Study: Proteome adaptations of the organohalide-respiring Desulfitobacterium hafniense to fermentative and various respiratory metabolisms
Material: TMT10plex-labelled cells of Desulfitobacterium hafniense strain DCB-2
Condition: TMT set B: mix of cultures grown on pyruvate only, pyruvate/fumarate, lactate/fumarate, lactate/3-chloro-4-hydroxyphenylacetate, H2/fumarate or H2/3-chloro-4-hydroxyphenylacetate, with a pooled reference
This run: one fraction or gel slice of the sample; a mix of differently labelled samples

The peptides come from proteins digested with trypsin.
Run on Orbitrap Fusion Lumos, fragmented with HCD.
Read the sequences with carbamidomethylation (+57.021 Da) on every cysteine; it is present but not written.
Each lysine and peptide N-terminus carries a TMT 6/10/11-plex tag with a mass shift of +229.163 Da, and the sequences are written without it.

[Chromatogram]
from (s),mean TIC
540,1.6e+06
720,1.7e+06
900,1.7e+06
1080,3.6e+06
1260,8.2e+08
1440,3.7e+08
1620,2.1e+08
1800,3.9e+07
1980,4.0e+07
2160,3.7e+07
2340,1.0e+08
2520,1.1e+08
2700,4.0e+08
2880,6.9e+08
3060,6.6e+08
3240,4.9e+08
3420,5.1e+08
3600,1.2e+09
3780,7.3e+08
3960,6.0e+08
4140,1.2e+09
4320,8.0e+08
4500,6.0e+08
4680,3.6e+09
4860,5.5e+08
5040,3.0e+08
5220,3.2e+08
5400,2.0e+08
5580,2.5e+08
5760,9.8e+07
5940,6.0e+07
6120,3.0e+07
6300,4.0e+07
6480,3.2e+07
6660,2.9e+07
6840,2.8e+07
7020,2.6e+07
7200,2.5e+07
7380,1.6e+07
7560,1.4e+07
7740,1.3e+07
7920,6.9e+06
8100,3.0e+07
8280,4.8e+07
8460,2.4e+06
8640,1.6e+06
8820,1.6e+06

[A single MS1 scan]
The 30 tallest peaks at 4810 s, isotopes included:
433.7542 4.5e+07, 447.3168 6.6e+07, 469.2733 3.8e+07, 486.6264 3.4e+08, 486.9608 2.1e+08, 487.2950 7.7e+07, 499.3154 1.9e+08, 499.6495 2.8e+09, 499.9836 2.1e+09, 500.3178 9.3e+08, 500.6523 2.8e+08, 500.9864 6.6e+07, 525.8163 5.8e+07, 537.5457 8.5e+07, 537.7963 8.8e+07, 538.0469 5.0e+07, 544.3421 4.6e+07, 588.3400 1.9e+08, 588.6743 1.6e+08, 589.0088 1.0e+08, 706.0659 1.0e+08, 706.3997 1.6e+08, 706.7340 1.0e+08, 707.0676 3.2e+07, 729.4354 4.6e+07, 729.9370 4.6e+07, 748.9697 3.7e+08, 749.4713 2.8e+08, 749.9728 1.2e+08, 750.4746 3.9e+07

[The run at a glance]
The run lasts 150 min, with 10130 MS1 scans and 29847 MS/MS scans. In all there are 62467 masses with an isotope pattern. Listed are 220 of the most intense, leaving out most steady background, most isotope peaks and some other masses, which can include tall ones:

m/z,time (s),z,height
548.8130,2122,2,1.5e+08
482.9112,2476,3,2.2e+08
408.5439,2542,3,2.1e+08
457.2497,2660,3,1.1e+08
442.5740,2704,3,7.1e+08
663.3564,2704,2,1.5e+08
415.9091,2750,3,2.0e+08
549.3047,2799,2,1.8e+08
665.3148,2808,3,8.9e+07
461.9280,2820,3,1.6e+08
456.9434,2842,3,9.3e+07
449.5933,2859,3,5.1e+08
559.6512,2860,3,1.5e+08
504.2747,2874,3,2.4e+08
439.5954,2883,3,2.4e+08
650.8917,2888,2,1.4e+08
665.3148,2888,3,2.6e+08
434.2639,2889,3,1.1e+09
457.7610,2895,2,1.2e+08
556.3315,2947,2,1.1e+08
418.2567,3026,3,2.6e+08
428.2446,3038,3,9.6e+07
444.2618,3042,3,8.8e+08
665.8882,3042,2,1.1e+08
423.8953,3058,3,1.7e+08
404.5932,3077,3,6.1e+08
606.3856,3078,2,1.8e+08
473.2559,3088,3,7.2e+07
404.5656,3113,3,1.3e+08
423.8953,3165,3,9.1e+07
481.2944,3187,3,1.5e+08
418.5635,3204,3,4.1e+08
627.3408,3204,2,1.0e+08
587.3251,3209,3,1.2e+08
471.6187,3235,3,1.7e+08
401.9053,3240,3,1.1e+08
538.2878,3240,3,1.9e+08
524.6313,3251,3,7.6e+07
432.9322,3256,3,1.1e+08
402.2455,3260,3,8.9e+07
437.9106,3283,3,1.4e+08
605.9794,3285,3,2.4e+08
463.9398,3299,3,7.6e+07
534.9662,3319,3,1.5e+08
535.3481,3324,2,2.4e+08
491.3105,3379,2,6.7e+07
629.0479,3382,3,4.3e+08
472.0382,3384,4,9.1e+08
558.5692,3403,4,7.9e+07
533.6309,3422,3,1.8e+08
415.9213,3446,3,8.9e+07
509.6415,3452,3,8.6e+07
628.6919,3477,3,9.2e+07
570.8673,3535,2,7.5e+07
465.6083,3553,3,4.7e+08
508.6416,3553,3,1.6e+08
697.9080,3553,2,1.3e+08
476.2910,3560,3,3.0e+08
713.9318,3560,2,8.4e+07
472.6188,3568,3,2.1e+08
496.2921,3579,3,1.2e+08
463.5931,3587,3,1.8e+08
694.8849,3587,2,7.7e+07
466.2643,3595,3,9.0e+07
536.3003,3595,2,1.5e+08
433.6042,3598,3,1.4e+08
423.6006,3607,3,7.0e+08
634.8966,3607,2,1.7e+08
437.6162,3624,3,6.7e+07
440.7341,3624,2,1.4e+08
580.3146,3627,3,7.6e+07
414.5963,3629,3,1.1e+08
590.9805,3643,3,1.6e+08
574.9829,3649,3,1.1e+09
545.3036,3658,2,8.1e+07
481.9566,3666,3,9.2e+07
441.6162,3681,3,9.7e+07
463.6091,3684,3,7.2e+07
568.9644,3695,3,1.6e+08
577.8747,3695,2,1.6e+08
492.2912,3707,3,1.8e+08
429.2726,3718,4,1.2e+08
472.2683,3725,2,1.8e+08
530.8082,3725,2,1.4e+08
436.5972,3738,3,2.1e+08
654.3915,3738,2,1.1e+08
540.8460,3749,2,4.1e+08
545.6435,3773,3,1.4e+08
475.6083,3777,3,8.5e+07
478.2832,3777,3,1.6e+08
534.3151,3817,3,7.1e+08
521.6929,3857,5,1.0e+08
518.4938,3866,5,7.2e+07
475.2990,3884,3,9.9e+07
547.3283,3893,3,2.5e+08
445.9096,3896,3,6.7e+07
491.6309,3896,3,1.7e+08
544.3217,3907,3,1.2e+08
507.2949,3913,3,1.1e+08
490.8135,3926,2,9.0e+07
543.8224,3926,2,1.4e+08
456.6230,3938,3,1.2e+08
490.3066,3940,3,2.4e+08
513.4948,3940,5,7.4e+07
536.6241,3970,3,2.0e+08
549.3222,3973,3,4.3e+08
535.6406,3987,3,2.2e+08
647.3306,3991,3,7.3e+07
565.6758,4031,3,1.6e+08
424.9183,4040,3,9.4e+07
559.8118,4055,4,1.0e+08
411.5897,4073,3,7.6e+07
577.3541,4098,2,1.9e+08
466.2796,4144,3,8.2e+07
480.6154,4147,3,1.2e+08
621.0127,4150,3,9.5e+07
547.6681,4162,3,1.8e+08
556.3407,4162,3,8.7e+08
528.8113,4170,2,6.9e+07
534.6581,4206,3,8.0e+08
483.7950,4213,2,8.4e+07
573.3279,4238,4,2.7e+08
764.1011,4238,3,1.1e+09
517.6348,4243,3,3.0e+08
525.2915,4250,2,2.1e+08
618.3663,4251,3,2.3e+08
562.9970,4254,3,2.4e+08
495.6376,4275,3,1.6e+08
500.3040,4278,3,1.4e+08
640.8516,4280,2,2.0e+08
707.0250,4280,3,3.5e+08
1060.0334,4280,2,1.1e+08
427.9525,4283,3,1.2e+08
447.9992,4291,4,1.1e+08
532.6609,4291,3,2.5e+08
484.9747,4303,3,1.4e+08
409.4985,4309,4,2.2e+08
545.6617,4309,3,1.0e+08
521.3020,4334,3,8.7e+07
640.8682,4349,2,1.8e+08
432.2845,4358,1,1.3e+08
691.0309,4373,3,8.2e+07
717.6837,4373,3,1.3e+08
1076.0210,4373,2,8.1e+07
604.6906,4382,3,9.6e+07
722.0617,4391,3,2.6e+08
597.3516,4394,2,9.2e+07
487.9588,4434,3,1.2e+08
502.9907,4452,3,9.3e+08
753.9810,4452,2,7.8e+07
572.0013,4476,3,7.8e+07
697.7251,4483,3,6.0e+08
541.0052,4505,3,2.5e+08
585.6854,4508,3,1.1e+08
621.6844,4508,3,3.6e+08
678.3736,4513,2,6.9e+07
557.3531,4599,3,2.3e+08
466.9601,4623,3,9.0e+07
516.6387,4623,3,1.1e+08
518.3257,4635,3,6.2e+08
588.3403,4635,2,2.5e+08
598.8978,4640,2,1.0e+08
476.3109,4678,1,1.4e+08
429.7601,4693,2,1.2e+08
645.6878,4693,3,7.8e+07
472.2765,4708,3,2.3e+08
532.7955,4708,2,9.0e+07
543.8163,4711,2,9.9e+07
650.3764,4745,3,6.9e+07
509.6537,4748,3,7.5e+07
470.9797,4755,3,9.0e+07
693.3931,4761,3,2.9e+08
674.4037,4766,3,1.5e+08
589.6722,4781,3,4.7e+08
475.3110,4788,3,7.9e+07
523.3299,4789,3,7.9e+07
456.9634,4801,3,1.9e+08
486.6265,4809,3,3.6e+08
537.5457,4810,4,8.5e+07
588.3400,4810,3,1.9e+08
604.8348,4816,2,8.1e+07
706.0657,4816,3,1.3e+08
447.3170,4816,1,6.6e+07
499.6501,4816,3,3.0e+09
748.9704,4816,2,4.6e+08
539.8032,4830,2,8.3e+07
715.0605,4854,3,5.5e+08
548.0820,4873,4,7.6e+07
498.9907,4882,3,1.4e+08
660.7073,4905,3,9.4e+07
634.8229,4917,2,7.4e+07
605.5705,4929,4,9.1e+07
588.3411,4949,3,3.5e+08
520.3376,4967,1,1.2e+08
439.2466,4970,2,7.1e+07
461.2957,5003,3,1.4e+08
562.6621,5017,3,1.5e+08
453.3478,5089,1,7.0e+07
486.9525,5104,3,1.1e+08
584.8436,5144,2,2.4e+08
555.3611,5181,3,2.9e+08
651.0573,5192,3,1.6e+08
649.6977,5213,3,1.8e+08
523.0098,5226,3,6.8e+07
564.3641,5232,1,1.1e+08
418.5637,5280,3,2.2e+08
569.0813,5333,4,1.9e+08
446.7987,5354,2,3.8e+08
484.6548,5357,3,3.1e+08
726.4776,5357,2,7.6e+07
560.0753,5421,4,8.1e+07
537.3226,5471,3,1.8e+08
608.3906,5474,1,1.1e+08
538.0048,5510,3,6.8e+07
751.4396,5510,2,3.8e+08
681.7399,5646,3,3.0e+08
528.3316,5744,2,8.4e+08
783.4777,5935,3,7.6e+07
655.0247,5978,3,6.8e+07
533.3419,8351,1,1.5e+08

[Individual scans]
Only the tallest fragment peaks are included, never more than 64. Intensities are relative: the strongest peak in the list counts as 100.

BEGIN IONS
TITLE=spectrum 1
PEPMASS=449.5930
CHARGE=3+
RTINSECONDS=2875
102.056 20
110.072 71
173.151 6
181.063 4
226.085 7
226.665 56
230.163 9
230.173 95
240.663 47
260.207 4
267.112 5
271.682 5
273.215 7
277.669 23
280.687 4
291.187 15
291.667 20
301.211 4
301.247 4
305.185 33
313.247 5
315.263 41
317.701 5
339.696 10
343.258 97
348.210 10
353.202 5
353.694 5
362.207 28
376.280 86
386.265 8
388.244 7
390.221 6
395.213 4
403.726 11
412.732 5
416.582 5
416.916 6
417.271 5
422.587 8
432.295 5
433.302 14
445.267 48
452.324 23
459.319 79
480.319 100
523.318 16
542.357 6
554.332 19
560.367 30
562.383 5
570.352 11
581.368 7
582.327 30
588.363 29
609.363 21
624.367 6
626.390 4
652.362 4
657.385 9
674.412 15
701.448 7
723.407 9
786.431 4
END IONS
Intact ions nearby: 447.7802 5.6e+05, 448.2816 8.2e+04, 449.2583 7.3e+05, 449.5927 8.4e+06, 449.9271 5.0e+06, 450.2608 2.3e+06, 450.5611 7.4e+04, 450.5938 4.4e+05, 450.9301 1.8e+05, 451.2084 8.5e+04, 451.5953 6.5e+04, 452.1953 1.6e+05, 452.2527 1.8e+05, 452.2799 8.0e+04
Marked peaks: {"y1": 376.280, "y2": 523.318, "y3": 624.367, "b1": 343.258, "b2": 480.319, "b2++": 240.663, "b3": 609.363, "b3++": 305.185, "b4": 723.407, "b4++": 362.207, "b5++": 412.732, "y2-CH4SO": 459.319, "y3-CH4SO": 560.367, "y4-CH4SO": 674.412, "b4-H2O++": 353.202, "b4-NH3++": 353.694, "b5-H2O++": 403.726, "a1": 315.263, "a2": 452.324, "a3": 581.368, "internal-HE": 267.112, "imm E": 102.056, "imm H": 110.072, "intact tag": 230.173}
Best hit: IHENTM(ox)K [0.99]
Protein: Glycine betaine methyltransferase (mtgB, Q24SP7)

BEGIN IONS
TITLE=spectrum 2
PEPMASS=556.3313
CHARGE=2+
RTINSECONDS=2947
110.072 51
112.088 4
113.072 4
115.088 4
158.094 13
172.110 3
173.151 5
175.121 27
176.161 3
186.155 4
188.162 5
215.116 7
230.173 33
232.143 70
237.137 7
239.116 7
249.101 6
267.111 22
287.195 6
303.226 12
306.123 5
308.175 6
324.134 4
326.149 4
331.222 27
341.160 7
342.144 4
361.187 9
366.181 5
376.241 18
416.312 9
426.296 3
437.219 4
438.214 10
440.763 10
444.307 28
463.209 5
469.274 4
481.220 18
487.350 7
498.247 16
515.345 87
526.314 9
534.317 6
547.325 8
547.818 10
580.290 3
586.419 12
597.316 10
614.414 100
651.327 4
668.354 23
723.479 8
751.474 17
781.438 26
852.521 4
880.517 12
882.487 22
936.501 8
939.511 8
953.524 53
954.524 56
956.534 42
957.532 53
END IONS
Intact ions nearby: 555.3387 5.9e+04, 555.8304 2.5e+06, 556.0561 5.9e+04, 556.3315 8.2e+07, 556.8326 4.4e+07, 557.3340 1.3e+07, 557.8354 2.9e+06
Marked peaks: {"y1": 175.121, "y2": 232.143, "y3": 361.187, "y4": 498.247, "y5": 597.316, "y6": 668.354, "y7": 781.438, "b1": 331.222, "b2": 444.307, "b3": 515.345, "b4": 614.414, "b5": 751.474, "b5++": 376.241, "b6": 880.517, "b6++": 440.763, "b7++": 469.274, "y1-NH3": 158.094, "y2-NH3": 215.116, "y4-NH3": 481.220, "y5-NH3": 580.290, "y6-NH3": 651.327, "b2-H2O": 426.296, "a1": 303.226, "a2": 416.312, "a3": 487.350, "a4": 586.419, "a5": 723.479, "a6": 852.521, "p-H2O++": 547.325, "p-NH3++": 547.818, "internal-VH": 237.137, "internal-HE-CO": 239.116, "internal-HE-H2O": 249.101, "internal-HE": 267.111, "internal-HEG-H2O": 306.123, "internal-AVH": 308.175, "internal-HEG": 324.134, "internal-VHE": 366.181, "internal-AVHE": 437.219, "imm H": 110.072, "imm R-NH3": 112.088, "intact tag": 230.173}
Best hit: TIAVHEGR [0.99]
Protein: Small ribosomal subunit protein uS19 (rpsS, B8G1X0)

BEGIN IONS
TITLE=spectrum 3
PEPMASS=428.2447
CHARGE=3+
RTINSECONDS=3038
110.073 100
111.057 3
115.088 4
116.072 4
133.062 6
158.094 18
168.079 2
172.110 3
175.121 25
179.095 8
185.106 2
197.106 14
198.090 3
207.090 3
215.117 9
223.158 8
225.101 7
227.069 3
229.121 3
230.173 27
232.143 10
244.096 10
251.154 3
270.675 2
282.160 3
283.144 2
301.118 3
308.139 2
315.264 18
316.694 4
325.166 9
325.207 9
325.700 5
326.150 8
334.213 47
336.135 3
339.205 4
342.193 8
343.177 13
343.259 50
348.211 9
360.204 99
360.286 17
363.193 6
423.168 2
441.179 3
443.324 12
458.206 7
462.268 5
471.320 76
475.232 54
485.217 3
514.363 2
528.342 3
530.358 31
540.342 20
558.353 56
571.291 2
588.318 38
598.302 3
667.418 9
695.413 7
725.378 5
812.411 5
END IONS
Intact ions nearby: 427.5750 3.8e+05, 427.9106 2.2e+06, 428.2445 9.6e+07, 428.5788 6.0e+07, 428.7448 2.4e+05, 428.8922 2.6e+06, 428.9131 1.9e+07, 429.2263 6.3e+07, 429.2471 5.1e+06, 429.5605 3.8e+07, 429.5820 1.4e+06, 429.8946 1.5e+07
Marked peaks: {"y1": 175.121, "y2": 232.143, "y3": 360.204, "y4": 475.232, "y5": 588.318, "y6": 725.378, "y6++": 363.193, "y7": 812.411, "b1": 343.259, "b2": 471.320, "b3": 558.353, "b4": 695.413, "b4++": 348.211, "b6++": 462.268, "y1-NH3": 158.094, "y2-NH3": 215.117, "y3-H2O": 342.193, "y3-NH3": 343.177, "y4-NH3": 458.206, "y5-NH3": 571.291, "b3-H2O": 540.342, "b4-H2O++": 339.205, "a1": 315.264, "a2": 443.324, "a3": 530.358, "a4": 667.418, "internal-SH-CO": 197.106, "internal-SH-H2O": 207.090, "internal-HI-CO": 223.158, "internal-SH": 225.101, "internal-ID": 229.121, "internal-DQ": 244.096, "internal-HI": 251.154, "internal-DQG": 301.118, "imm H": 110.073, "intact tag": 230.173}
Best hit: LQSHIDQGR [0.99]
Protein: YicC family protein (Dhaf_3896, B8FSC4)

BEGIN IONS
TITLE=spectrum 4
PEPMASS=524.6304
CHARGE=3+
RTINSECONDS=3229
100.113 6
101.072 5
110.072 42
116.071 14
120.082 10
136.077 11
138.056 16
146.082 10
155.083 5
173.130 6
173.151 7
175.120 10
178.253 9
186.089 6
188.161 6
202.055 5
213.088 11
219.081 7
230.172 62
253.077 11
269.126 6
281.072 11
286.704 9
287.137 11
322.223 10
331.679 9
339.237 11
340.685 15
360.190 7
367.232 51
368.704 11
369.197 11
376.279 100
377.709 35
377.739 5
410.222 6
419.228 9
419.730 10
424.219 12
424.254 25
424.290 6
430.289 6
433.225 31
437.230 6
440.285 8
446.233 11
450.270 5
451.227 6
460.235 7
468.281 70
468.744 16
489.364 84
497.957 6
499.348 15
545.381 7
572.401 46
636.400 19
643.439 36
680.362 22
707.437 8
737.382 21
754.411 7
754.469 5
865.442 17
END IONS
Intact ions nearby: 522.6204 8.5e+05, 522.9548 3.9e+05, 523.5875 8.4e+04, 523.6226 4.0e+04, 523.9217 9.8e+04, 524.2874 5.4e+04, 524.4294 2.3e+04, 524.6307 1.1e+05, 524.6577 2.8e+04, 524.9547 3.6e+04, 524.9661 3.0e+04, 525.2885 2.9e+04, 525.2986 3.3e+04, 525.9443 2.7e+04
Marked peaks: {"y1": 376.279, "y2": 489.364, "y3": 636.400, "y4": 707.437, "b1": 367.232, "b2": 468.281, "b4": 680.362, "b4++": 340.685, "b5": 737.382, "b5++": 369.197, "b6": 865.442, "b6++": 433.225, "b7++": 468.744, "y3-CH4SO": 572.401, "y4-CH4SO": 643.439, "b2-H2O": 450.270, "b4-H2O++": 331.679, "b5-H2O++": 360.190, "b6-H2O++": 424.219, "b7-NH3++": 460.235, "a1": 339.237, "a2": 440.285, "internal-GQ": 186.089, "internal-PD": 213.088, "internal-AM(ox)": 219.081, "imm Q": 101.072, "imm H": 110.072, "intact tag": 230.172}
Best hit: HTPDGQAM(ox)LK [0.99]
Protein: GMP synthase [glutamine-hydrolyzing] (guaA, B8FNW7)

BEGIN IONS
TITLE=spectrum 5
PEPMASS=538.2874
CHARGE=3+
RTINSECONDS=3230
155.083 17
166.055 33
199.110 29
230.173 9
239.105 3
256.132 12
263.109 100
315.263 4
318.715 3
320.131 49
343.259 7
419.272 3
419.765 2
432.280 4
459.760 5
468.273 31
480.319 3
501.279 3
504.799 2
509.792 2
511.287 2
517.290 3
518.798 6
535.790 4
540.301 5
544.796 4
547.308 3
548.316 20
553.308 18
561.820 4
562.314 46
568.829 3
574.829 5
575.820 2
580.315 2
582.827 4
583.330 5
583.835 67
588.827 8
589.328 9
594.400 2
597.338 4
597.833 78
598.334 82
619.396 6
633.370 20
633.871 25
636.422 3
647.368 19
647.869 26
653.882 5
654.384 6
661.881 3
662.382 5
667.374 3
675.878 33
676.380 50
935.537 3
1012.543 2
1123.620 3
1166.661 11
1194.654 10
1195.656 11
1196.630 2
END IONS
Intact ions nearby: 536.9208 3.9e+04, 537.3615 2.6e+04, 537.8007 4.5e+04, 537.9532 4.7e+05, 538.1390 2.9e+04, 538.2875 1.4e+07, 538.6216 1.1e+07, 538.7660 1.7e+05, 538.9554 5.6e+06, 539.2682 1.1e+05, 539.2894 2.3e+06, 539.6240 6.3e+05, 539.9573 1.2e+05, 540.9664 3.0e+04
Marked peaks: {"y1": 166.055, "y2": 263.109, "y3": 320.131, "b1": 343.259, "b2": 480.319, "b3": 636.422, "b3++": 318.715, "b6": 935.537, "b6++": 468.273, "b7++": 518.798, "b8": 1123.620, "b8++": 562.314, "b9": 1194.654, "b9++": 597.833, "b10++": 647.368, "b11++": 675.878, "y2-CH4SO": 199.110, "y3-CH4SO": 256.132, "b3-NH3": 619.396, "b6-NH3++": 459.760, "b7-H2O++": 509.792, "b8-H2O++": 553.308, "b9-H2O++": 588.827, "a1": 315.263, "a9": 1166.661, "internal-GP": 155.083, "intact tag": 230.173, "b9-H2O++ 13C": 589.328, "b9++ 13C": 598.334, "b10++ 13C": 647.869, "b11++ 13C": 676.380, "b9 13C": 1195.656}
Best hit: IHRPSDTSAVGPM(ox) [0.99]
Protein: Urocanate reductase (Dhaf_4309, B8FUP4)

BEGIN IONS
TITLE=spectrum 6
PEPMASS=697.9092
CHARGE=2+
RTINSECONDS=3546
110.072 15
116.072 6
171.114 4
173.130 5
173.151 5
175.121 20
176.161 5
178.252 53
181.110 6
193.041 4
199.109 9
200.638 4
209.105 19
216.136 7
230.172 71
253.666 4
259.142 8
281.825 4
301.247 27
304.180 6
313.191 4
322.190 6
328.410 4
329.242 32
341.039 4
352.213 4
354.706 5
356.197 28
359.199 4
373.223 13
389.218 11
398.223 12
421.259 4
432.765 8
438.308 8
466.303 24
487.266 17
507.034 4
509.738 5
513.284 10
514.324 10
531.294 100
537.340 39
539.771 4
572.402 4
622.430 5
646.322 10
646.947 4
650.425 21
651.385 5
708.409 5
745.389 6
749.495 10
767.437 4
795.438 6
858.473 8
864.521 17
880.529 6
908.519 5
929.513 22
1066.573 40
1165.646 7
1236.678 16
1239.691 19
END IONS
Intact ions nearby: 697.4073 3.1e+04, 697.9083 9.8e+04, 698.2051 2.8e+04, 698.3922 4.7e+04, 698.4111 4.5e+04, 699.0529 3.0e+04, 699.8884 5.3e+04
Marked peaks: {"y1": 175.121, "y3": 373.223, "y5": 531.294, "y6": 646.322, "y7": 745.389, "y8": 858.473, "y9": 929.513, "y10": 1066.573, "b1": 329.242, "b2": 466.303, "b3": 537.340, "b4": 650.425, "b5": 749.495, "b6": 864.521, "b6++": 432.765, "y2-NH3": 259.142, "y3-NH3": 356.197, "y5-H2O": 513.284, "a1": 301.247, "a2": 438.308, "a4": 622.430, "internal-TP-CO": 171.114, "internal-HA-CO": 181.110, "internal-TP": 199.109, "internal-HA": 209.105, "internal-HAI": 322.190, "internal-HAIV": 421.259, "imm H": 110.072, "intact tag": 230.172}
Best hit: VHAIVN(deam)GTPTR [0.99]
Protein: Large ribosomal subunit protein bL28 (rpmB, B8FS67)

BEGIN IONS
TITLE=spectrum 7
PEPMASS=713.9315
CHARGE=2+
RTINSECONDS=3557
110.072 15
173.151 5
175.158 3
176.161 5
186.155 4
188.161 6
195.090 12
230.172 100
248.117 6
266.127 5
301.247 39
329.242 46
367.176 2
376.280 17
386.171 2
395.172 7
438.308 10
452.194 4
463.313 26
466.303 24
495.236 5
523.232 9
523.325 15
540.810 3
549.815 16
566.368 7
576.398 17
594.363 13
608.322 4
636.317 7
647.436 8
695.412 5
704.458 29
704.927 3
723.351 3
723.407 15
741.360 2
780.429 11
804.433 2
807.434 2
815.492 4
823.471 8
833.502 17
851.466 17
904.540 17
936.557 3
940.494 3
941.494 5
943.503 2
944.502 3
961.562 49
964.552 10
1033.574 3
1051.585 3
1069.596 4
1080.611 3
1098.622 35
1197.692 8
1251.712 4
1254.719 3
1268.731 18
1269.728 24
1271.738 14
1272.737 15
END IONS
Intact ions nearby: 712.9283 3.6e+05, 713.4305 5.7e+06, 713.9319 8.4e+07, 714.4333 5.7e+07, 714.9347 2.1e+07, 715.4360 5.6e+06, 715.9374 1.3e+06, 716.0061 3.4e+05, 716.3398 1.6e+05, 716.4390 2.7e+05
Marked peaks: {"y1": 376.280, "y2": 463.313, "y3": 576.398, "y4": 647.436, "y5": 704.458, "y6": 833.502, "y7": 904.540, "y8": 961.562, "y9": 1098.622, "y9++": 549.815, "b1": 329.242, "b2": 466.303, "b3": 523.325, "b4": 594.363, "b5": 723.407, "b6": 780.429, "b7": 851.466, "b8": 964.552, "b9": 1051.585, "y6-H2O": 815.492, "y9-H2O": 1080.611, "y9-H2O++": 540.810, "b9-H2O": 1033.574, "a1": 301.247, "a2": 438.308, "a4": 566.368, "a5": 695.412, "a7": 823.471, "a8": 936.557, "p-H2O++": 704.927, "internal-HG": 195.090, "internal-HGA": 266.127, "internal-HGAE": 395.172, "imm H": 110.072, "intact tag": 230.172}
Best hit: VHGAEGALSK [0.99]
Protein: D-lactate dehydrogenase (Cytochrome) (Dhaf_4382, B8FVI5)

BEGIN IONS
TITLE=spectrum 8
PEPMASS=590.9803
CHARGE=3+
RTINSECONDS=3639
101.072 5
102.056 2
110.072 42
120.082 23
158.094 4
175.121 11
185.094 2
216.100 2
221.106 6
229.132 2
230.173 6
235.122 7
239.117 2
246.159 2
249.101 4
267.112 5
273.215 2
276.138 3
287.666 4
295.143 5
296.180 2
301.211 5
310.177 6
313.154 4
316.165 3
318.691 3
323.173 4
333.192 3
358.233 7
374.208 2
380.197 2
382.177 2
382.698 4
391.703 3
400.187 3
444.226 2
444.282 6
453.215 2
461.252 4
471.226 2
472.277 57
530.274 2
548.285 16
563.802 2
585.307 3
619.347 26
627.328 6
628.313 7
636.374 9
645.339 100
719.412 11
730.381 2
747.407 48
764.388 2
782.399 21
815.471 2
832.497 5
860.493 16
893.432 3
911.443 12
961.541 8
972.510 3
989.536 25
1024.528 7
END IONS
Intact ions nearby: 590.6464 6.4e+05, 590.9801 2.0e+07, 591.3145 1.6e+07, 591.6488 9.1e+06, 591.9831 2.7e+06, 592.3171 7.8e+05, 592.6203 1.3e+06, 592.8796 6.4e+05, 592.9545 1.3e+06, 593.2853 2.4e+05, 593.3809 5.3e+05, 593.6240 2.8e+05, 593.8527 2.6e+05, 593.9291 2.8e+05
Marked peaks: {"y1": 175.121, "y2": 246.159, "y3": 333.192, "y4": 461.252, "y5": 548.285, "y6": 645.339, "y6++": 323.173, "y7": 782.399, "y7++": 391.703, "y8": 911.443, "y9": 1024.528, "b1": 301.211, "b2": 358.233, "b3": 472.277, "b4": 619.347, "b5": 747.407, "b6": 860.493, "b7": 989.536, "b8++": 563.802, "y1-NH3": 158.094, "y2-NH3": 229.132, "y3-NH3": 316.165, "y4-NH3": 444.226, "y5-H2O": 530.274, "y6-H2O": 627.328, "y6-NH3": 628.313, "y7-H2O": 764.388, "y7-H2O++": 382.698, "y8-H2O": 893.432, "b5-NH3": 730.381, "b7-NH3": 972.510, "a1": 273.215, "a3": 444.282, "a5": 719.412, "a6": 832.497, "a7": 961.541, "p-NH3+++": 585.307, "internal-PS": 185.094, "internal-SQ": 216.100, "internal-HP": 235.122, "internal-EH-CO": 239.117, "internal-EH-H2O": 249.101, "internal-EH": 267.112, "internal-FQ": 276.138, "internal-PSQ-H2O": 295.143, "internal-PSQ": 313.154, "internal-LEH": 380.197, "internal-PSQS": 400.187, "internal-PSQSA": 471.226, "imm Q": 101.072, "imm E": 102.056, "imm H": 110.072, "imm F": 120.082, "intact tag": 230.173}
Best hit: AGNFQLEHPSQSAR [0.99]
Protein: Ferredoxin (Dhaf_2795, B8FXA0)

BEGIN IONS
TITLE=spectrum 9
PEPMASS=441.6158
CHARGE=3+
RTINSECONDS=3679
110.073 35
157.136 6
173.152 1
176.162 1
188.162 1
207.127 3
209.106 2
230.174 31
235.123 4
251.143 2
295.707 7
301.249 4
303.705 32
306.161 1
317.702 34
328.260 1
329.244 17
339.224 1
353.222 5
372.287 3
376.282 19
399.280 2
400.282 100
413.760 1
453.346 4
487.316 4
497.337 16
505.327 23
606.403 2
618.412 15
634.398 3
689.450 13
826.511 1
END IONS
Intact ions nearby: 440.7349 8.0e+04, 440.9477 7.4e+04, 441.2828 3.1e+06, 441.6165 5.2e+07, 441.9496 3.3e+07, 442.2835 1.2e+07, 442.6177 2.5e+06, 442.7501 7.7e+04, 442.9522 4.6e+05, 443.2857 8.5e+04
Marked peaks: {"y1": 376.282, "y2": 505.327, "y3": 618.412, "y4": 689.450, "y5": 826.511, "y5++": 413.760, "b1": 329.244, "b2": 400.282, "b3": 497.337, "b4": 634.398, "b4++": 317.702, "b5++": 353.222, "y2-H2O": 487.316, "a1": 301.249, "a2": 372.287, "a4": 606.403, "internal-PH-CO": 207.127, "internal-HA": 209.106, "internal-PH": 235.123, "internal-APH": 306.161, "imm H": 110.073, "intact tag": 230.174}
Best hit: VAPHAIEK [0.99]
Protein: Penicillin-binding protein 1A (Dhaf_0235, B8G0N4)

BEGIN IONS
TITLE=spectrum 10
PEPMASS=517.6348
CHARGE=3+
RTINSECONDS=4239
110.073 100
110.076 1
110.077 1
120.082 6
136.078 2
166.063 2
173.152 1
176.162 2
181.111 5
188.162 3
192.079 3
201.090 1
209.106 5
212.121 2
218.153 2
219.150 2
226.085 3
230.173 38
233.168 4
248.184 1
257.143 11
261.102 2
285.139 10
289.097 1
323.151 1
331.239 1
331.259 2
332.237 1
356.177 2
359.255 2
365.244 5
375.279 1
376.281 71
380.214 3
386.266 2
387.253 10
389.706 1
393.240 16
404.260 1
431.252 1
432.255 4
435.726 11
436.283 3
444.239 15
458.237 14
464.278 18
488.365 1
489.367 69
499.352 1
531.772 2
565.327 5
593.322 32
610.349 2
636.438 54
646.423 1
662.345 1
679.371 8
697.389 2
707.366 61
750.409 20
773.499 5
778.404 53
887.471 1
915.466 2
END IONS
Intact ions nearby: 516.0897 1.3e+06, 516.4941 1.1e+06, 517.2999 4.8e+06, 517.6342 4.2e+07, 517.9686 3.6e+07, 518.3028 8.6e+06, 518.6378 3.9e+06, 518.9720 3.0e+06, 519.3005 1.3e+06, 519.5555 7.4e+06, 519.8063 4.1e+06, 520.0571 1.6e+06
Marked peaks: {"y1": 376.281, "y2": 489.367, "y3": 636.438, "y4": 773.499, "y4++": 387.253, "b1": 393.240, "b2": 464.278, "b3": 593.322, "b4": 707.366, "b5": 778.404, "b6": 915.466, "b6++": 458.237, "b7++": 531.772, "y1-NH3": 359.255, "a1": 365.244, "a2": 436.283, "a3": 565.327, "a4": 679.371, "a5": 750.409, "a6": 887.471, "internal-AH-CO": 181.111, "internal-AE": 201.090, "internal-AH": 209.106, "internal-HF-CO": 257.143, "internal-HF": 285.139, "internal-NAH": 323.151, "internal-AHF": 356.177, "imm H": 110.073, "imm F": 120.082, "imm Y": 136.078, "intact tag": 230.173}
Best hit: YAENAHFIK [0.99]
Protein: Tryptophanase (tnaA, Q24Q61)

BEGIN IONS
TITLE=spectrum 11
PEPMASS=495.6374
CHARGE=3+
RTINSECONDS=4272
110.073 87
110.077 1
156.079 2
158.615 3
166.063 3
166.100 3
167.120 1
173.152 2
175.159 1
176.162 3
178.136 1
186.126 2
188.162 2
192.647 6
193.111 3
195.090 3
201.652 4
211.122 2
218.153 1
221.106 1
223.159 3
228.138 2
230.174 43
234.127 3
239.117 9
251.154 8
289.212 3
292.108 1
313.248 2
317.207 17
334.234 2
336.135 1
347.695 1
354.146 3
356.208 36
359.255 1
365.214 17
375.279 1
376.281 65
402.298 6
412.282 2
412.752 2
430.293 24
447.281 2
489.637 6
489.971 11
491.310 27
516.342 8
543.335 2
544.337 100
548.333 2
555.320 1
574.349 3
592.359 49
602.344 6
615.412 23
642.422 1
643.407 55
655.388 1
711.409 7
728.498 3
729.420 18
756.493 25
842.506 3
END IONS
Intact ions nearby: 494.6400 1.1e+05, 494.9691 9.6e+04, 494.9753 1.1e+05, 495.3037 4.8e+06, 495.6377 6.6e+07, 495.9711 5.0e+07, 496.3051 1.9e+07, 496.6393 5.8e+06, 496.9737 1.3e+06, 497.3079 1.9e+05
Marked peaks: {"y1": 376.281, "y2": 491.310, "y3": 592.359, "y4": 729.420, "y4++": 365.214, "y5": 842.506, "b1": 317.207, "b2": 430.293, "b3": 544.337, "b4": 643.407, "b5": 756.493, "b6++": 447.281, "b8++": 555.320, "y1-NH3": 359.255, "y3-H2O": 574.349, "y4-H2O": 711.409, "y4-H2O++": 356.208, "y5-H2O++": 412.752, "b2-H2O": 412.282, "a1": 289.212, "a2": 402.298, "a3": 516.342, "a4": 615.412, "a5": 728.498, "p-H2O+++": 489.637, "internal-HT-CO": 211.122, "internal-HT-H2O": 221.106, "internal-LH-CO": 223.159, "internal-IN": 228.138, "internal-HT": 239.117, "internal-LH": 251.154, "internal-HTD-H2O": 336.135, "internal-HTD": 354.146, "imm H": 110.073, "intact tag": 230.174}
Best hit: SINVLHTDK [0.99]
Protein: Endoribonuclease L-PSP (Dhaf_1323, B8G261)

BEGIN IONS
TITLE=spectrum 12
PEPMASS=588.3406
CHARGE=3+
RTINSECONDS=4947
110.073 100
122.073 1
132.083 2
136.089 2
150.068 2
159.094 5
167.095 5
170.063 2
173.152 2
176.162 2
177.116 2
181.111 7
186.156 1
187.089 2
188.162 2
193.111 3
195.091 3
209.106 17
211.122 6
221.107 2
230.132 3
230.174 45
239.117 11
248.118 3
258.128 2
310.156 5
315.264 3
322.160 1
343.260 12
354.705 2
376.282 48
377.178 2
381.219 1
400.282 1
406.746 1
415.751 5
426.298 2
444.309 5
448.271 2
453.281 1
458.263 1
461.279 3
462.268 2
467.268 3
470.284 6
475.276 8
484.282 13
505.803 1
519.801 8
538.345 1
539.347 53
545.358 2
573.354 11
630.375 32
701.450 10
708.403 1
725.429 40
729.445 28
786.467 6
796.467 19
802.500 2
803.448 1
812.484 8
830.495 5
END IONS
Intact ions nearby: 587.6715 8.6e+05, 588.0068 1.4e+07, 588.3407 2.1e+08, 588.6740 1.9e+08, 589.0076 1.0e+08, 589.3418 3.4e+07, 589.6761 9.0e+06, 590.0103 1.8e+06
Marked peaks: {"y1": 376.282, "y2": 539.347, "y3": 725.429, "y4": 796.467, "y5++": 467.268, "b1": 343.260, "b2": 444.309, "b3": 573.354, "b4": 630.375, "b5": 729.445, "b6": 830.495, "b7++": 484.282, "b8++": 519.801, "y3-NH3": 708.403, "y3-NH3++": 354.705, "b2-H2O": 426.298, "b6-H2O": 812.484, "b7-H2O++": 475.276, "a1": 315.264, "a3": 545.358, "a5": 701.450, "a6": 802.500, "internal-HA-CO": 181.111, "internal-HA": 209.106, "internal-TH-CO": 211.122, "internal-TH-H2O": 221.107, "internal-AW-CO": 230.132, "internal-TH": 239.117, "internal-AW": 258.128, "internal-THA": 310.156, "imm H": 110.073, "imm W": 159.094, "intact tag": 230.174}
Best hit: ITEGVTHAWYK [0.99]
Protein: Hydrogen:quinone oxidoreductase (Dhaf_2742, B8FWF6)

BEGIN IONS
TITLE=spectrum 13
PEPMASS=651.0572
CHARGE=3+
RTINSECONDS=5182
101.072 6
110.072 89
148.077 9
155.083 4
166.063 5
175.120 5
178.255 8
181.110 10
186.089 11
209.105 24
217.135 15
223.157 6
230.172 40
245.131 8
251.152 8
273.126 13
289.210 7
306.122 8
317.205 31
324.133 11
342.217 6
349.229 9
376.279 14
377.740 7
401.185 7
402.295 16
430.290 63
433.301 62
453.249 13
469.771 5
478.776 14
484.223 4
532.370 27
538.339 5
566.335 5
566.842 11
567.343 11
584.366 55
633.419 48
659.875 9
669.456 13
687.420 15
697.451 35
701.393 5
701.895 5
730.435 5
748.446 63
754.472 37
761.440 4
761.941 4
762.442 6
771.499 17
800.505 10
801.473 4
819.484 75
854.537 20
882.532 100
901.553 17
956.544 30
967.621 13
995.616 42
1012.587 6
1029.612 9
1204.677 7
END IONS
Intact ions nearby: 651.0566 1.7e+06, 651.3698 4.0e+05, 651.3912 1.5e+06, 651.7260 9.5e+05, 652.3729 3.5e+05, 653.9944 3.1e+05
Marked peaks: {"y1": 376.279, "y2": 433.301, "y3": 532.370, "y4": 633.419, "y5": 748.446, "y6": 819.484, "y7": 956.544, "y7++": 478.776, "y13++": 761.440, "b1": 317.205, "b2": 430.290, "b4": 584.366, "b5": 697.451, "b6": 754.472, "b7": 882.532, "b8": 995.616, "b9++": 566.842, "b11++": 659.875, "y5-H2O": 730.435, "y6-H2O": 801.473, "y7-H2O++": 469.771, "b12-H2O++": 701.393, "a1": 289.210, "a2": 402.295, "a5": 669.456, "a7": 854.537, "a8": 967.621, "internal-PG": 155.083, "internal-HA-CO": 181.110, "internal-GQ": 186.089, "internal-HA": 209.105, "internal-IH-CO": 223.157, "internal-IH": 251.152, "internal-HAD": 324.133, "internal-PGLGQ": 453.249, "internal-PGLGQI": 566.335, "imm Q": 101.072, "imm H": 110.072, "intact tag": 230.172, "b9++ 13C": 567.343, "b12-H2O++ 13C": 701.895, "y13++ 13C": 761.941, "y13++ 13C2": 762.442}
Best hit: SLPGLGQIHADTVGK [0.99]
Protein: Hydrogenase (NiFe) small subunit HydA (Dhaf_2743, B8FWF7)

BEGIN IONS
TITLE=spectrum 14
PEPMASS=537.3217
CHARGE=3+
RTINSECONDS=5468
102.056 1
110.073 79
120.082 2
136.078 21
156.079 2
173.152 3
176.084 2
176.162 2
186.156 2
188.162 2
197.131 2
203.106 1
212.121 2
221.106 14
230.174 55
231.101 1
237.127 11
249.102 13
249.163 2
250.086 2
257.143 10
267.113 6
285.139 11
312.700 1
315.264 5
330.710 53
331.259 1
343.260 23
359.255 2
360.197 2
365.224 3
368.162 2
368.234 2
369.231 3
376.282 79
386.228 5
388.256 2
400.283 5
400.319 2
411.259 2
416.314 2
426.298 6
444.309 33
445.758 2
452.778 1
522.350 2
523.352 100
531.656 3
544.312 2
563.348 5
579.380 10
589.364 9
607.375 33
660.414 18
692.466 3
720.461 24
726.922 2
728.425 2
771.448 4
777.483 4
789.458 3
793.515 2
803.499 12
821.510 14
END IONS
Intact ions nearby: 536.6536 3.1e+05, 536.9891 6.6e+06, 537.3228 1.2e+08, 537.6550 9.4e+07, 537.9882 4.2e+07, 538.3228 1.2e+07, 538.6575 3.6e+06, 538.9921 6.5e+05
Marked peaks: {"y1": 376.282, "y2": 523.352, "y3": 660.414, "y3++": 330.710, "y4": 789.458, "y5++": 445.758, "b1": 343.260, "b2": 444.309, "b3": 607.375, "b4": 720.461, "b5": 821.510, "b7++": 544.312, "y1-NH3": 359.255, "y4-H2O": 771.448, "y4-H2O++": 386.228, "b2-H2O": 426.298, "b3-H2O": 589.364, "b5-H2O": 803.499, "a1": 315.264, "a2": 416.314, "a3": 579.380, "a4": 692.466, "a5": 793.515, "internal-TE-CO": 203.106, "internal-TE": 231.101, "internal-EH-H2O": 249.102, "internal-HF-CO": 257.143, "internal-EH": 267.113, "internal-HF": 285.139, "internal-TEH": 368.162, "imm E": 102.056, "imm H": 110.073, "imm F": 120.082, "imm Y": 136.078, "intact tag": 230.174}
Best hit: ITYLTEHFK [0.99]
Protein: Small ribosomal subunit protein uS15 (rpsO, Q24UJ1)

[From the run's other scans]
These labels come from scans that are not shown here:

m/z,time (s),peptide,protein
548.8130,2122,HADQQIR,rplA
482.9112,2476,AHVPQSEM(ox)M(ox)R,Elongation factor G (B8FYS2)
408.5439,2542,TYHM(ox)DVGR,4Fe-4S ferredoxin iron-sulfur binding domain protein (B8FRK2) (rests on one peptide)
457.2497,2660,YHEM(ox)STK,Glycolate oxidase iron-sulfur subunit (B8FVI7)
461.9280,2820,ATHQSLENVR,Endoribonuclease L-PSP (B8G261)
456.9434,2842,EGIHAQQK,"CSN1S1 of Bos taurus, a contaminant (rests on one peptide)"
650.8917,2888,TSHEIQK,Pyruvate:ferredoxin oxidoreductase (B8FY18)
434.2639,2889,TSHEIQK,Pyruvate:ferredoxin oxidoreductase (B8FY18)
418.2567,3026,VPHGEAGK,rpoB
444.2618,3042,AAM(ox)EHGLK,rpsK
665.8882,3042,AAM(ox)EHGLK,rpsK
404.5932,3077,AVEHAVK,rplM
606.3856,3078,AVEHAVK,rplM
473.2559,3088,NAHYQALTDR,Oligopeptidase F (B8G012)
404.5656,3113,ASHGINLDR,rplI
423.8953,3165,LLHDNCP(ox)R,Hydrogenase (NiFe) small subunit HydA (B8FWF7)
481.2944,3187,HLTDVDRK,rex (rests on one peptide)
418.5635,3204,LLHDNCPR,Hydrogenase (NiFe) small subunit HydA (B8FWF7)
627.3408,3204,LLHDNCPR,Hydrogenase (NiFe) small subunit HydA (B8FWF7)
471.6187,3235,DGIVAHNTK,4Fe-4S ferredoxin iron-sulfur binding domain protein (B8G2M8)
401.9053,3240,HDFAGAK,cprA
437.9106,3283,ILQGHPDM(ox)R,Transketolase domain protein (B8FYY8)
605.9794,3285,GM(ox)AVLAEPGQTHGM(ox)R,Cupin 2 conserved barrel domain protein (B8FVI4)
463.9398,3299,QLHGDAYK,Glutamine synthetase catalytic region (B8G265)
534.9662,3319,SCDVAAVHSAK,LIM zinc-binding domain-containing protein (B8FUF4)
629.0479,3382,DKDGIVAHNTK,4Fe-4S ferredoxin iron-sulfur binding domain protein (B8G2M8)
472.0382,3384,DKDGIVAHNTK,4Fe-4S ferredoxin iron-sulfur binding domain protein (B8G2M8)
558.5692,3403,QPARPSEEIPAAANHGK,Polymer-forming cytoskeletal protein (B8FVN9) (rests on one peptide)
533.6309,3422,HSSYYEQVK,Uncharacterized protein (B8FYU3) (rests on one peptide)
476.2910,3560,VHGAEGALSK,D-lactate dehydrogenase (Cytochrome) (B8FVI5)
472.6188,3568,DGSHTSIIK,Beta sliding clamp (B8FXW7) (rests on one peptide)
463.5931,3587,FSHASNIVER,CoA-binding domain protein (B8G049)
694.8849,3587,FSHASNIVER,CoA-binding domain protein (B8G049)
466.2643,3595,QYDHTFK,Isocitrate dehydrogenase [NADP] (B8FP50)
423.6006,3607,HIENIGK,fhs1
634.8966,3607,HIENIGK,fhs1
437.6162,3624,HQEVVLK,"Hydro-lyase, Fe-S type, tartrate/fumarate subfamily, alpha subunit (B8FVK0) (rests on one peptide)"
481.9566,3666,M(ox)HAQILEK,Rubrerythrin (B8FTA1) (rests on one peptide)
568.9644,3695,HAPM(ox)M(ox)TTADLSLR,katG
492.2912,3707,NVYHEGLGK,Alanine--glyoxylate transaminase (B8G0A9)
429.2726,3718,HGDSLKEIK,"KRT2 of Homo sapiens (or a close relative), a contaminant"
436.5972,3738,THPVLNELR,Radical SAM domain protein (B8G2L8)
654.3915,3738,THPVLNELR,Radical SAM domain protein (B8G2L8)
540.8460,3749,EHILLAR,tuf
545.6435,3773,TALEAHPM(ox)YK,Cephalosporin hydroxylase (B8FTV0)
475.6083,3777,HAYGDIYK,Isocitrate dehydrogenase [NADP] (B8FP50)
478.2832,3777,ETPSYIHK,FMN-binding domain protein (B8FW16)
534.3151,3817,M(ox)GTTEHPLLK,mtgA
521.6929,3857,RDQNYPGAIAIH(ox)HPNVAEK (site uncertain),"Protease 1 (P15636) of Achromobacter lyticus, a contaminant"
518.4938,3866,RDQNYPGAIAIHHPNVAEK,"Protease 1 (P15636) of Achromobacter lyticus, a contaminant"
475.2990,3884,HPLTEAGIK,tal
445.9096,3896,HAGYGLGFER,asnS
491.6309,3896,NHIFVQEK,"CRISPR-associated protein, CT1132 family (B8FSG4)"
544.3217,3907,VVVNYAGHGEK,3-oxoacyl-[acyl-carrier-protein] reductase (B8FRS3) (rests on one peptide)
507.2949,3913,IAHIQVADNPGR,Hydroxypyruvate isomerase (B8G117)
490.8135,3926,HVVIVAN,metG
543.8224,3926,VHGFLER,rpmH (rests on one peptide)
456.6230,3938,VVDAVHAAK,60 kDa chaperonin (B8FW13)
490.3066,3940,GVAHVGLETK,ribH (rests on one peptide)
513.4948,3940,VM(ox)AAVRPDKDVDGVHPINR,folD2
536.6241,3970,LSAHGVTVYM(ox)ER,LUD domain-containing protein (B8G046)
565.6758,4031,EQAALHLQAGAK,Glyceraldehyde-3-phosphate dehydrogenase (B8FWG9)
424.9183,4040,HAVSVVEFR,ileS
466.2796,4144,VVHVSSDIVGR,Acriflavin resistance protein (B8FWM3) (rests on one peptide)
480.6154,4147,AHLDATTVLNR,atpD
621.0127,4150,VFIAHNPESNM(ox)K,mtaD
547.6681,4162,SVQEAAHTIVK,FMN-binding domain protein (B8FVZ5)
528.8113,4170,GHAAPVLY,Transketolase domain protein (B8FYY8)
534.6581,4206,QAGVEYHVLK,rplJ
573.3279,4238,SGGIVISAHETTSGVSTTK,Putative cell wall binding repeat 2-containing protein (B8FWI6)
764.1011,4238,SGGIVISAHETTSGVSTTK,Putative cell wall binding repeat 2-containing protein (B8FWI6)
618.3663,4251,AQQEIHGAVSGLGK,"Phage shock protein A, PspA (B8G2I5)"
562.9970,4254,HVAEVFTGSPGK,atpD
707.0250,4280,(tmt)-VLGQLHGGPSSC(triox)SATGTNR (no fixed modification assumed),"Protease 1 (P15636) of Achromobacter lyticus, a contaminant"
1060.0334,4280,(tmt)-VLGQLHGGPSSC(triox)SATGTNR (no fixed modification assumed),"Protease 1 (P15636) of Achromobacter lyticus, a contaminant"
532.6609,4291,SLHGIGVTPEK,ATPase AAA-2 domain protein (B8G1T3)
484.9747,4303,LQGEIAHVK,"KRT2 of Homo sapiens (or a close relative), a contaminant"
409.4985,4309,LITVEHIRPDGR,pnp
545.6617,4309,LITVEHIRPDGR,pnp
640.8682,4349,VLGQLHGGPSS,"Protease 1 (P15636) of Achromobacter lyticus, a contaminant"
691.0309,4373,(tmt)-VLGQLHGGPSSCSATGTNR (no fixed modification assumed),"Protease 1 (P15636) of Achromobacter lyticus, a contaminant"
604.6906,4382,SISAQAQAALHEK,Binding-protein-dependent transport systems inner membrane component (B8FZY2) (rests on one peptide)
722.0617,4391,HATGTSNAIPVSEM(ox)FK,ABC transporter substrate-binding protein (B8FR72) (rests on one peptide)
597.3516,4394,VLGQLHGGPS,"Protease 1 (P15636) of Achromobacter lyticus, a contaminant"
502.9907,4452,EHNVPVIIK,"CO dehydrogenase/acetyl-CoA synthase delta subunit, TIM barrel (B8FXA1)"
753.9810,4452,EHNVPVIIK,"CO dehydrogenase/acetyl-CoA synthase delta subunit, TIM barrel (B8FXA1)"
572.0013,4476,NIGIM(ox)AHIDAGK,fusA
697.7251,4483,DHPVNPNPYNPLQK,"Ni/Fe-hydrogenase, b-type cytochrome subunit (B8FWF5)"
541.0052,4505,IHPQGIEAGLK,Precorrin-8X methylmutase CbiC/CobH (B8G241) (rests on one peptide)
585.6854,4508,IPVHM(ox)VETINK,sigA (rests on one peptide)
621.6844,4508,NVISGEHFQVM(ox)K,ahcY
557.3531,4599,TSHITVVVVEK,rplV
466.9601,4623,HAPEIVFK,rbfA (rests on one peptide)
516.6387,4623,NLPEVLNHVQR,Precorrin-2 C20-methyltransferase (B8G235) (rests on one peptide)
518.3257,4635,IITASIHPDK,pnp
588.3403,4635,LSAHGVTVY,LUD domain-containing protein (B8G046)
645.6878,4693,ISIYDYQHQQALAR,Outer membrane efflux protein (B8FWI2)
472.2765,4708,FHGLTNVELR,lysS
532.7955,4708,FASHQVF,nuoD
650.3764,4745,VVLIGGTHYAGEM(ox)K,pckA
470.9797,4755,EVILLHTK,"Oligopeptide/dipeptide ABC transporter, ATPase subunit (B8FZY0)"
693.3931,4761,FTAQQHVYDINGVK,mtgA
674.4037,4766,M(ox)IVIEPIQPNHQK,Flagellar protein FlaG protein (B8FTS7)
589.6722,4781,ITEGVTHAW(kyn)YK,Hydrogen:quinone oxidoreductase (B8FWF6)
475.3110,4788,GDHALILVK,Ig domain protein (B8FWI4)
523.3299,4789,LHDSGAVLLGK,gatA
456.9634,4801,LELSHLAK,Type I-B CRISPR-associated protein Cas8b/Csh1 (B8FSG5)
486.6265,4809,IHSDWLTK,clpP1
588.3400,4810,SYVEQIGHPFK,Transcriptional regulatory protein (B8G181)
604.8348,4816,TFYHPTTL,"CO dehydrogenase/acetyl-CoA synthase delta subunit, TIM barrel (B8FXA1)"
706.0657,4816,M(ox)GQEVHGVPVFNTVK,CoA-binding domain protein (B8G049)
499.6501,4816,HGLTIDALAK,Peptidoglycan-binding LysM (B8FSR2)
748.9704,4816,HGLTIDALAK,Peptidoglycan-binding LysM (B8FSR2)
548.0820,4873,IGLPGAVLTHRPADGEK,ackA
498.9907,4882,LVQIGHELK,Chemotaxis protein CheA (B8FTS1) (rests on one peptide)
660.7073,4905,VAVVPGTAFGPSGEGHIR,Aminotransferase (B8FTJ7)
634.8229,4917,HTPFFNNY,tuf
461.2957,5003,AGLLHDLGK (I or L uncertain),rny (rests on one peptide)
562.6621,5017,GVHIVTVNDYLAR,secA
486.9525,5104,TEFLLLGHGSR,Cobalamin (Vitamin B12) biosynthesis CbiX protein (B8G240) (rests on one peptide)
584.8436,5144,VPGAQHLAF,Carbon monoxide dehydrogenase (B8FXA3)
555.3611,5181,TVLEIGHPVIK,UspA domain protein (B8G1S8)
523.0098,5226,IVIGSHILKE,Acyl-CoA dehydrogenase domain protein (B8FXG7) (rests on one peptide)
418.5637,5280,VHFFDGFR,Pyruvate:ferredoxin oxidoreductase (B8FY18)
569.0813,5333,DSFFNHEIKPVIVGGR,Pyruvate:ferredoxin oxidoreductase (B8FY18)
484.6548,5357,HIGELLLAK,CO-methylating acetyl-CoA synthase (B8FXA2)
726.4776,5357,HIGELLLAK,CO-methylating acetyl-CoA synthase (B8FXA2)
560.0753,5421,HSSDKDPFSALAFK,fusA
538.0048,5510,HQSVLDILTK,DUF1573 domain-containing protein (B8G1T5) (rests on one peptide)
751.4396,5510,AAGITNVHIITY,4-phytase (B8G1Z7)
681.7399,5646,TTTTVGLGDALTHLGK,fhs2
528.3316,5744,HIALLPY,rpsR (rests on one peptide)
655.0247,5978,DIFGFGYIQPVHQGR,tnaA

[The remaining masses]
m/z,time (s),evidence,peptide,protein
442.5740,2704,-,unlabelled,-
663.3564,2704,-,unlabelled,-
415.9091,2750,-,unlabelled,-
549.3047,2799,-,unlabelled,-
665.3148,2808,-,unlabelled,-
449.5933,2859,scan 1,IHENTM(ox)K,mtgB
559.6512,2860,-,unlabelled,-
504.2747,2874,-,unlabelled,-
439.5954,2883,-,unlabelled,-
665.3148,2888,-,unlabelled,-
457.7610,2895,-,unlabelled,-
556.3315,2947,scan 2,TIAVHEGR,rpsS
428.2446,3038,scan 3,LQSHIDQGR,YicC family protein (B8FSC4)
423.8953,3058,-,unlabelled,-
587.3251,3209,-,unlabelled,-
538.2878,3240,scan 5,IHRPSDTSAVGPM(ox),Urocanate reductase (B8FUP4)
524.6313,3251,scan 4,HTPDGQAM(ox)LK,guaA
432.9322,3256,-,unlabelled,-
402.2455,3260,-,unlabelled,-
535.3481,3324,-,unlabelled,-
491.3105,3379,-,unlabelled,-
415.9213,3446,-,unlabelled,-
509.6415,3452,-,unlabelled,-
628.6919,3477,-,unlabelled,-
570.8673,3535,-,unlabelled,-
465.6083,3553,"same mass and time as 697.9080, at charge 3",VHAIVN(deam)GTPTR,rpmB
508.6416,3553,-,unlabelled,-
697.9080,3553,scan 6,VHAIVN(deam)GTPTR,rpmB
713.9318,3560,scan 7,VHGAEGALSK,D-lactate dehydrogenase (Cytochrome) (B8FVI5)
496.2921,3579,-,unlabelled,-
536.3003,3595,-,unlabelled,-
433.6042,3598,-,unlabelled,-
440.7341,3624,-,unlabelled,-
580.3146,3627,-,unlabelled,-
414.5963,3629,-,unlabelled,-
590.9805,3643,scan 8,AGNFQLEHPSQSAR,Ferredoxin (B8FXA0)
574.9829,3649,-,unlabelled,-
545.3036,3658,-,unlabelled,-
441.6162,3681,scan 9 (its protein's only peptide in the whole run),VAPHAIEK,Penicillin-binding protein 1A (B8G0N4) (rests on one peptide)
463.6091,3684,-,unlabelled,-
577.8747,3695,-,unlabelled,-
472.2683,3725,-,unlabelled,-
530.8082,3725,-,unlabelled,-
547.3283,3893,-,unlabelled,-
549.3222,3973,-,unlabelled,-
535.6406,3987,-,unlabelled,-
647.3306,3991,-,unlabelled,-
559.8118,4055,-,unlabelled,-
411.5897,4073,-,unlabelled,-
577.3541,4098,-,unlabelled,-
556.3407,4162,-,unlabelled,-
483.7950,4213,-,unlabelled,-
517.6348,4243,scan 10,YAENAHFIK,tnaA
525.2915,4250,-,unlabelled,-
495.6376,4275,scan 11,SINVLHTDK,Endoribonuclease L-PSP (B8G261)
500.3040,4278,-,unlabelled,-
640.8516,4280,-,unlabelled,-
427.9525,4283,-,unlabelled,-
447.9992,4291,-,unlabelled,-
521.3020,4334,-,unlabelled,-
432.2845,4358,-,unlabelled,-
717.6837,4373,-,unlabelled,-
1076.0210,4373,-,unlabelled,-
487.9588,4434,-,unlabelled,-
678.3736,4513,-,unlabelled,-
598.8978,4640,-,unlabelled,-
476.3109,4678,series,"probably a PEG-type polymer or detergent, in a series with steps of C2H4O",-
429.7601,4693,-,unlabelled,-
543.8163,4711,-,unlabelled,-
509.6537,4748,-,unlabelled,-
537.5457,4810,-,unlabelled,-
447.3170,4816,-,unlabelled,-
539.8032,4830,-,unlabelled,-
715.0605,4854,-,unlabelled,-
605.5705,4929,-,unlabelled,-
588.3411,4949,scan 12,ITEGVTHAWYK,Hydrogen:quinone oxidoreductase (B8FWF6)
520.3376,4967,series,"probably a PEG-type polymer or detergent, in a series with steps of C2H4O",-
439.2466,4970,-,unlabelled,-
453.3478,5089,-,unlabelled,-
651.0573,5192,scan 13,SLPGLGQIHADTVGK,Hydrogenase (NiFe) small subunit HydA (B8FWF7)
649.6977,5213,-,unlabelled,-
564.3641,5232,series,"probably a PEG-type polymer or detergent, in a series with steps of C2H4O",-
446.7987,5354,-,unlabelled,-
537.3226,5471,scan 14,ITYLTEHFK,rpsO
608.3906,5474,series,"probably a PEG-type polymer or detergent, in a series with steps of C2H4O",-
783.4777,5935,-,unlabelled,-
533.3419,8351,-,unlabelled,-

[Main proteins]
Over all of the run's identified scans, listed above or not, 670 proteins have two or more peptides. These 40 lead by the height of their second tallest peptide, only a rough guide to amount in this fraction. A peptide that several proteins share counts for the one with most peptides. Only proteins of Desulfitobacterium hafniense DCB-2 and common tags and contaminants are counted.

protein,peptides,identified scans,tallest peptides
"[methyl-Co(III) glycine betaine-specific corrinoid protein]--tetrahydrofolate methyltransferase (mtgA, Q24SP6)",6,13,7.1e+08 2.9e+08 8.3e+06
"LUD domain-containing protein (Dhaf_3084, B8G046)",5,9,2.5e+08 2.0e+08 5.8e+06
"Pyruvate:ferredoxin oxidoreductase (Dhaf_0054, B8FY18)",15,40,2.2e+08 1.9e+08 1.4e+08
"4Fe-4S ferredoxin iron-sulfur binding domain protein (Dhaf_3360, B8G2M8)",6,18,9.1e+08 1.7e+08 7.8e+06
"Hydrogenase (NiFe) small subunit HydA (Dhaf_2743, B8FWF7)",5,14,4.1e+08 1.6e+08 8.3e+05
"Endoribonuclease L-PSP (Dhaf_1323, B8G261)",2,5,1.6e+08 1.6e+08
"CoA-binding domain protein (Dhaf_3087, B8G049)",3,8,1.8e+08 1.3e+08 2.7e+05
"ATP synthase subunit beta (atpD, B8FZ34)",7,10,2.4e+08 1.2e+08 5.9e+05
"Keratin, type II cytoskeletal 2 epidermal (KRT2, P35908, Homo sapiens), a common contaminant",5,6,1.4e+08 1.2e+08 7.1e+05
"Protease 1 (P15636, Achromobacter lyticus), a common contaminant",16,37,1.8e+08 1.1e+08 1.0e+08
"Glycolate oxidase iron-sulfur subunit (Dhaf_4384, B8FVI7)",7,12,1.8e+08 1.1e+08 4.8e+06
"Polyribonucleotide nucleotidyltransferase (pnp, B8FR00)",6,13,6.2e+08 1.0e+08 5.8e+07
"Isocitrate dehydrogenase [NADP] (Dhaf_1523, B8FP50)",3,5,9.0e+07 8.5e+07 5.1e+06
"CO dehydrogenase/acetyl-CoA synthase delta subunit, TIM barrel (Dhaf_2796, B8FXA1)",6,18,9.3e+08 8.1e+07 1.2e+07
"Elongation factor G (fusA, B8G1W3)",3,7,8.1e+07 7.8e+07 9.0e+05
"Elongation factor Tu (tuf, B8G1W4)",9,15,4.1e+08 7.4e+07 2.4e+07
"Transketolase domain protein (Dhaf_4745, B8FYY8)",3,8,1.4e+08 6.9e+07 3.4e+07
"Tryptophanase (tnaA, Q24Q61)",2,6,3.0e+08 6.8e+07
"CO-methylating acetyl-CoA synthase (Dhaf_2797, B8FXA2)",16,26,3.1e+08 6.5e+07 2.1e+07
"Carbon monoxide dehydrogenase (Dhaf_2798, B8FXA3)",16,25,2.4e+08 6.1e+07 6.0e+07
"D-lactate dehydrogenase (Cytochrome) (Dhaf_4382, B8FVI5)",8,11,3.0e+08 5.9e+07 2.1e+06
"Glutamyl-tRNA(Gln) amidotransferase subunit A (gatA, B8FP46)",4,7,7.9e+07 5.3e+07 3.6e+06
"Transcriptional regulatory protein (Dhaf_1239, B8G181)",3,5,1.9e+08 5.1e+07 1.1e+05
"Putative cell wall binding repeat 2-containing protein (Dhaf_4483, B8FWI6)",30,45,2.7e+08 4.6e+07 3.7e+07
"Rhodanese domain protein (Dhaf_1513, B8FP40)",4,9,5.9e+07 4.5e+07 2.3e+07
"Ubiquitin-associated-domain-containing protein (Dhaf_2232, B8FSQ4)",4,7,5.6e+07 4.5e+07 4.8e+06
"Methylenetetrahydrofolate reductase (Dhaf_0077, B8FY41)",8,18,4.3e+07 4.2e+07 1.8e+07
"GTPase Der (der, B8G2P9)",2,5,4.1e+07 3.9e+07
"5-methylthioadenosine/S-adenosylhomocysteine deaminase (mtaD, B8FRL9)",10,15,9.5e+07 3.6e+07 1.8e+07
"Oligopeptide/dipeptide ABC transporter, ATPase subunit (Dhaf_3018, B8FZY0)",3,6,9.0e+07 3.6e+07 8.0e+06
"pyridoxal kinase (Dhaf_2653, B8FW67)",4,9,4.8e+07 3.3e+07 8.7e+06
"Adenosylhomocysteinase (ahcY, B8G010)",8,16,3.6e+08 3.1e+07 3.1e+06
"Aminotransferase (Dhaf_2403, B8FTJ7)",2,4,9.4e+07 3.1e+07
"Asparagine--tRNA ligase (asnS, Q24MK1)",2,3,6.7e+07 3.1e+07
"3-chloro-4-hydroxyphenylacetate reductive dehalogenase (cprA, P81594)",13,16,1.1e+08 3.0e+07 2.0e+07
"Phosphoenolpyruvate carboxykinase (ATP) (pckA, B8FZX0)",3,9,6.9e+07 3.0e+07 9.8e+04
"Urocanate reductase (Dhaf_4309, B8FUP4)",19,23,1.9e+08 2.9e+07 1.0e+07
"Pyridoxamine 5'-phosphate oxidase-related FMN-binding (Dhaf_0013, B8FXX7)",7,9,3.2e+07 2.9e+07 3.3e+06
"Alanine--glyoxylate transaminase (Dhaf_4850, B8G0A9)",10,16,1.8e+08 2.8e+07 1.3e+07
"Transcriptional regulator, LysR family (Dhaf_0263, B8G0R2)",5,7,3.8e+07 2.8e+07 1.9e+06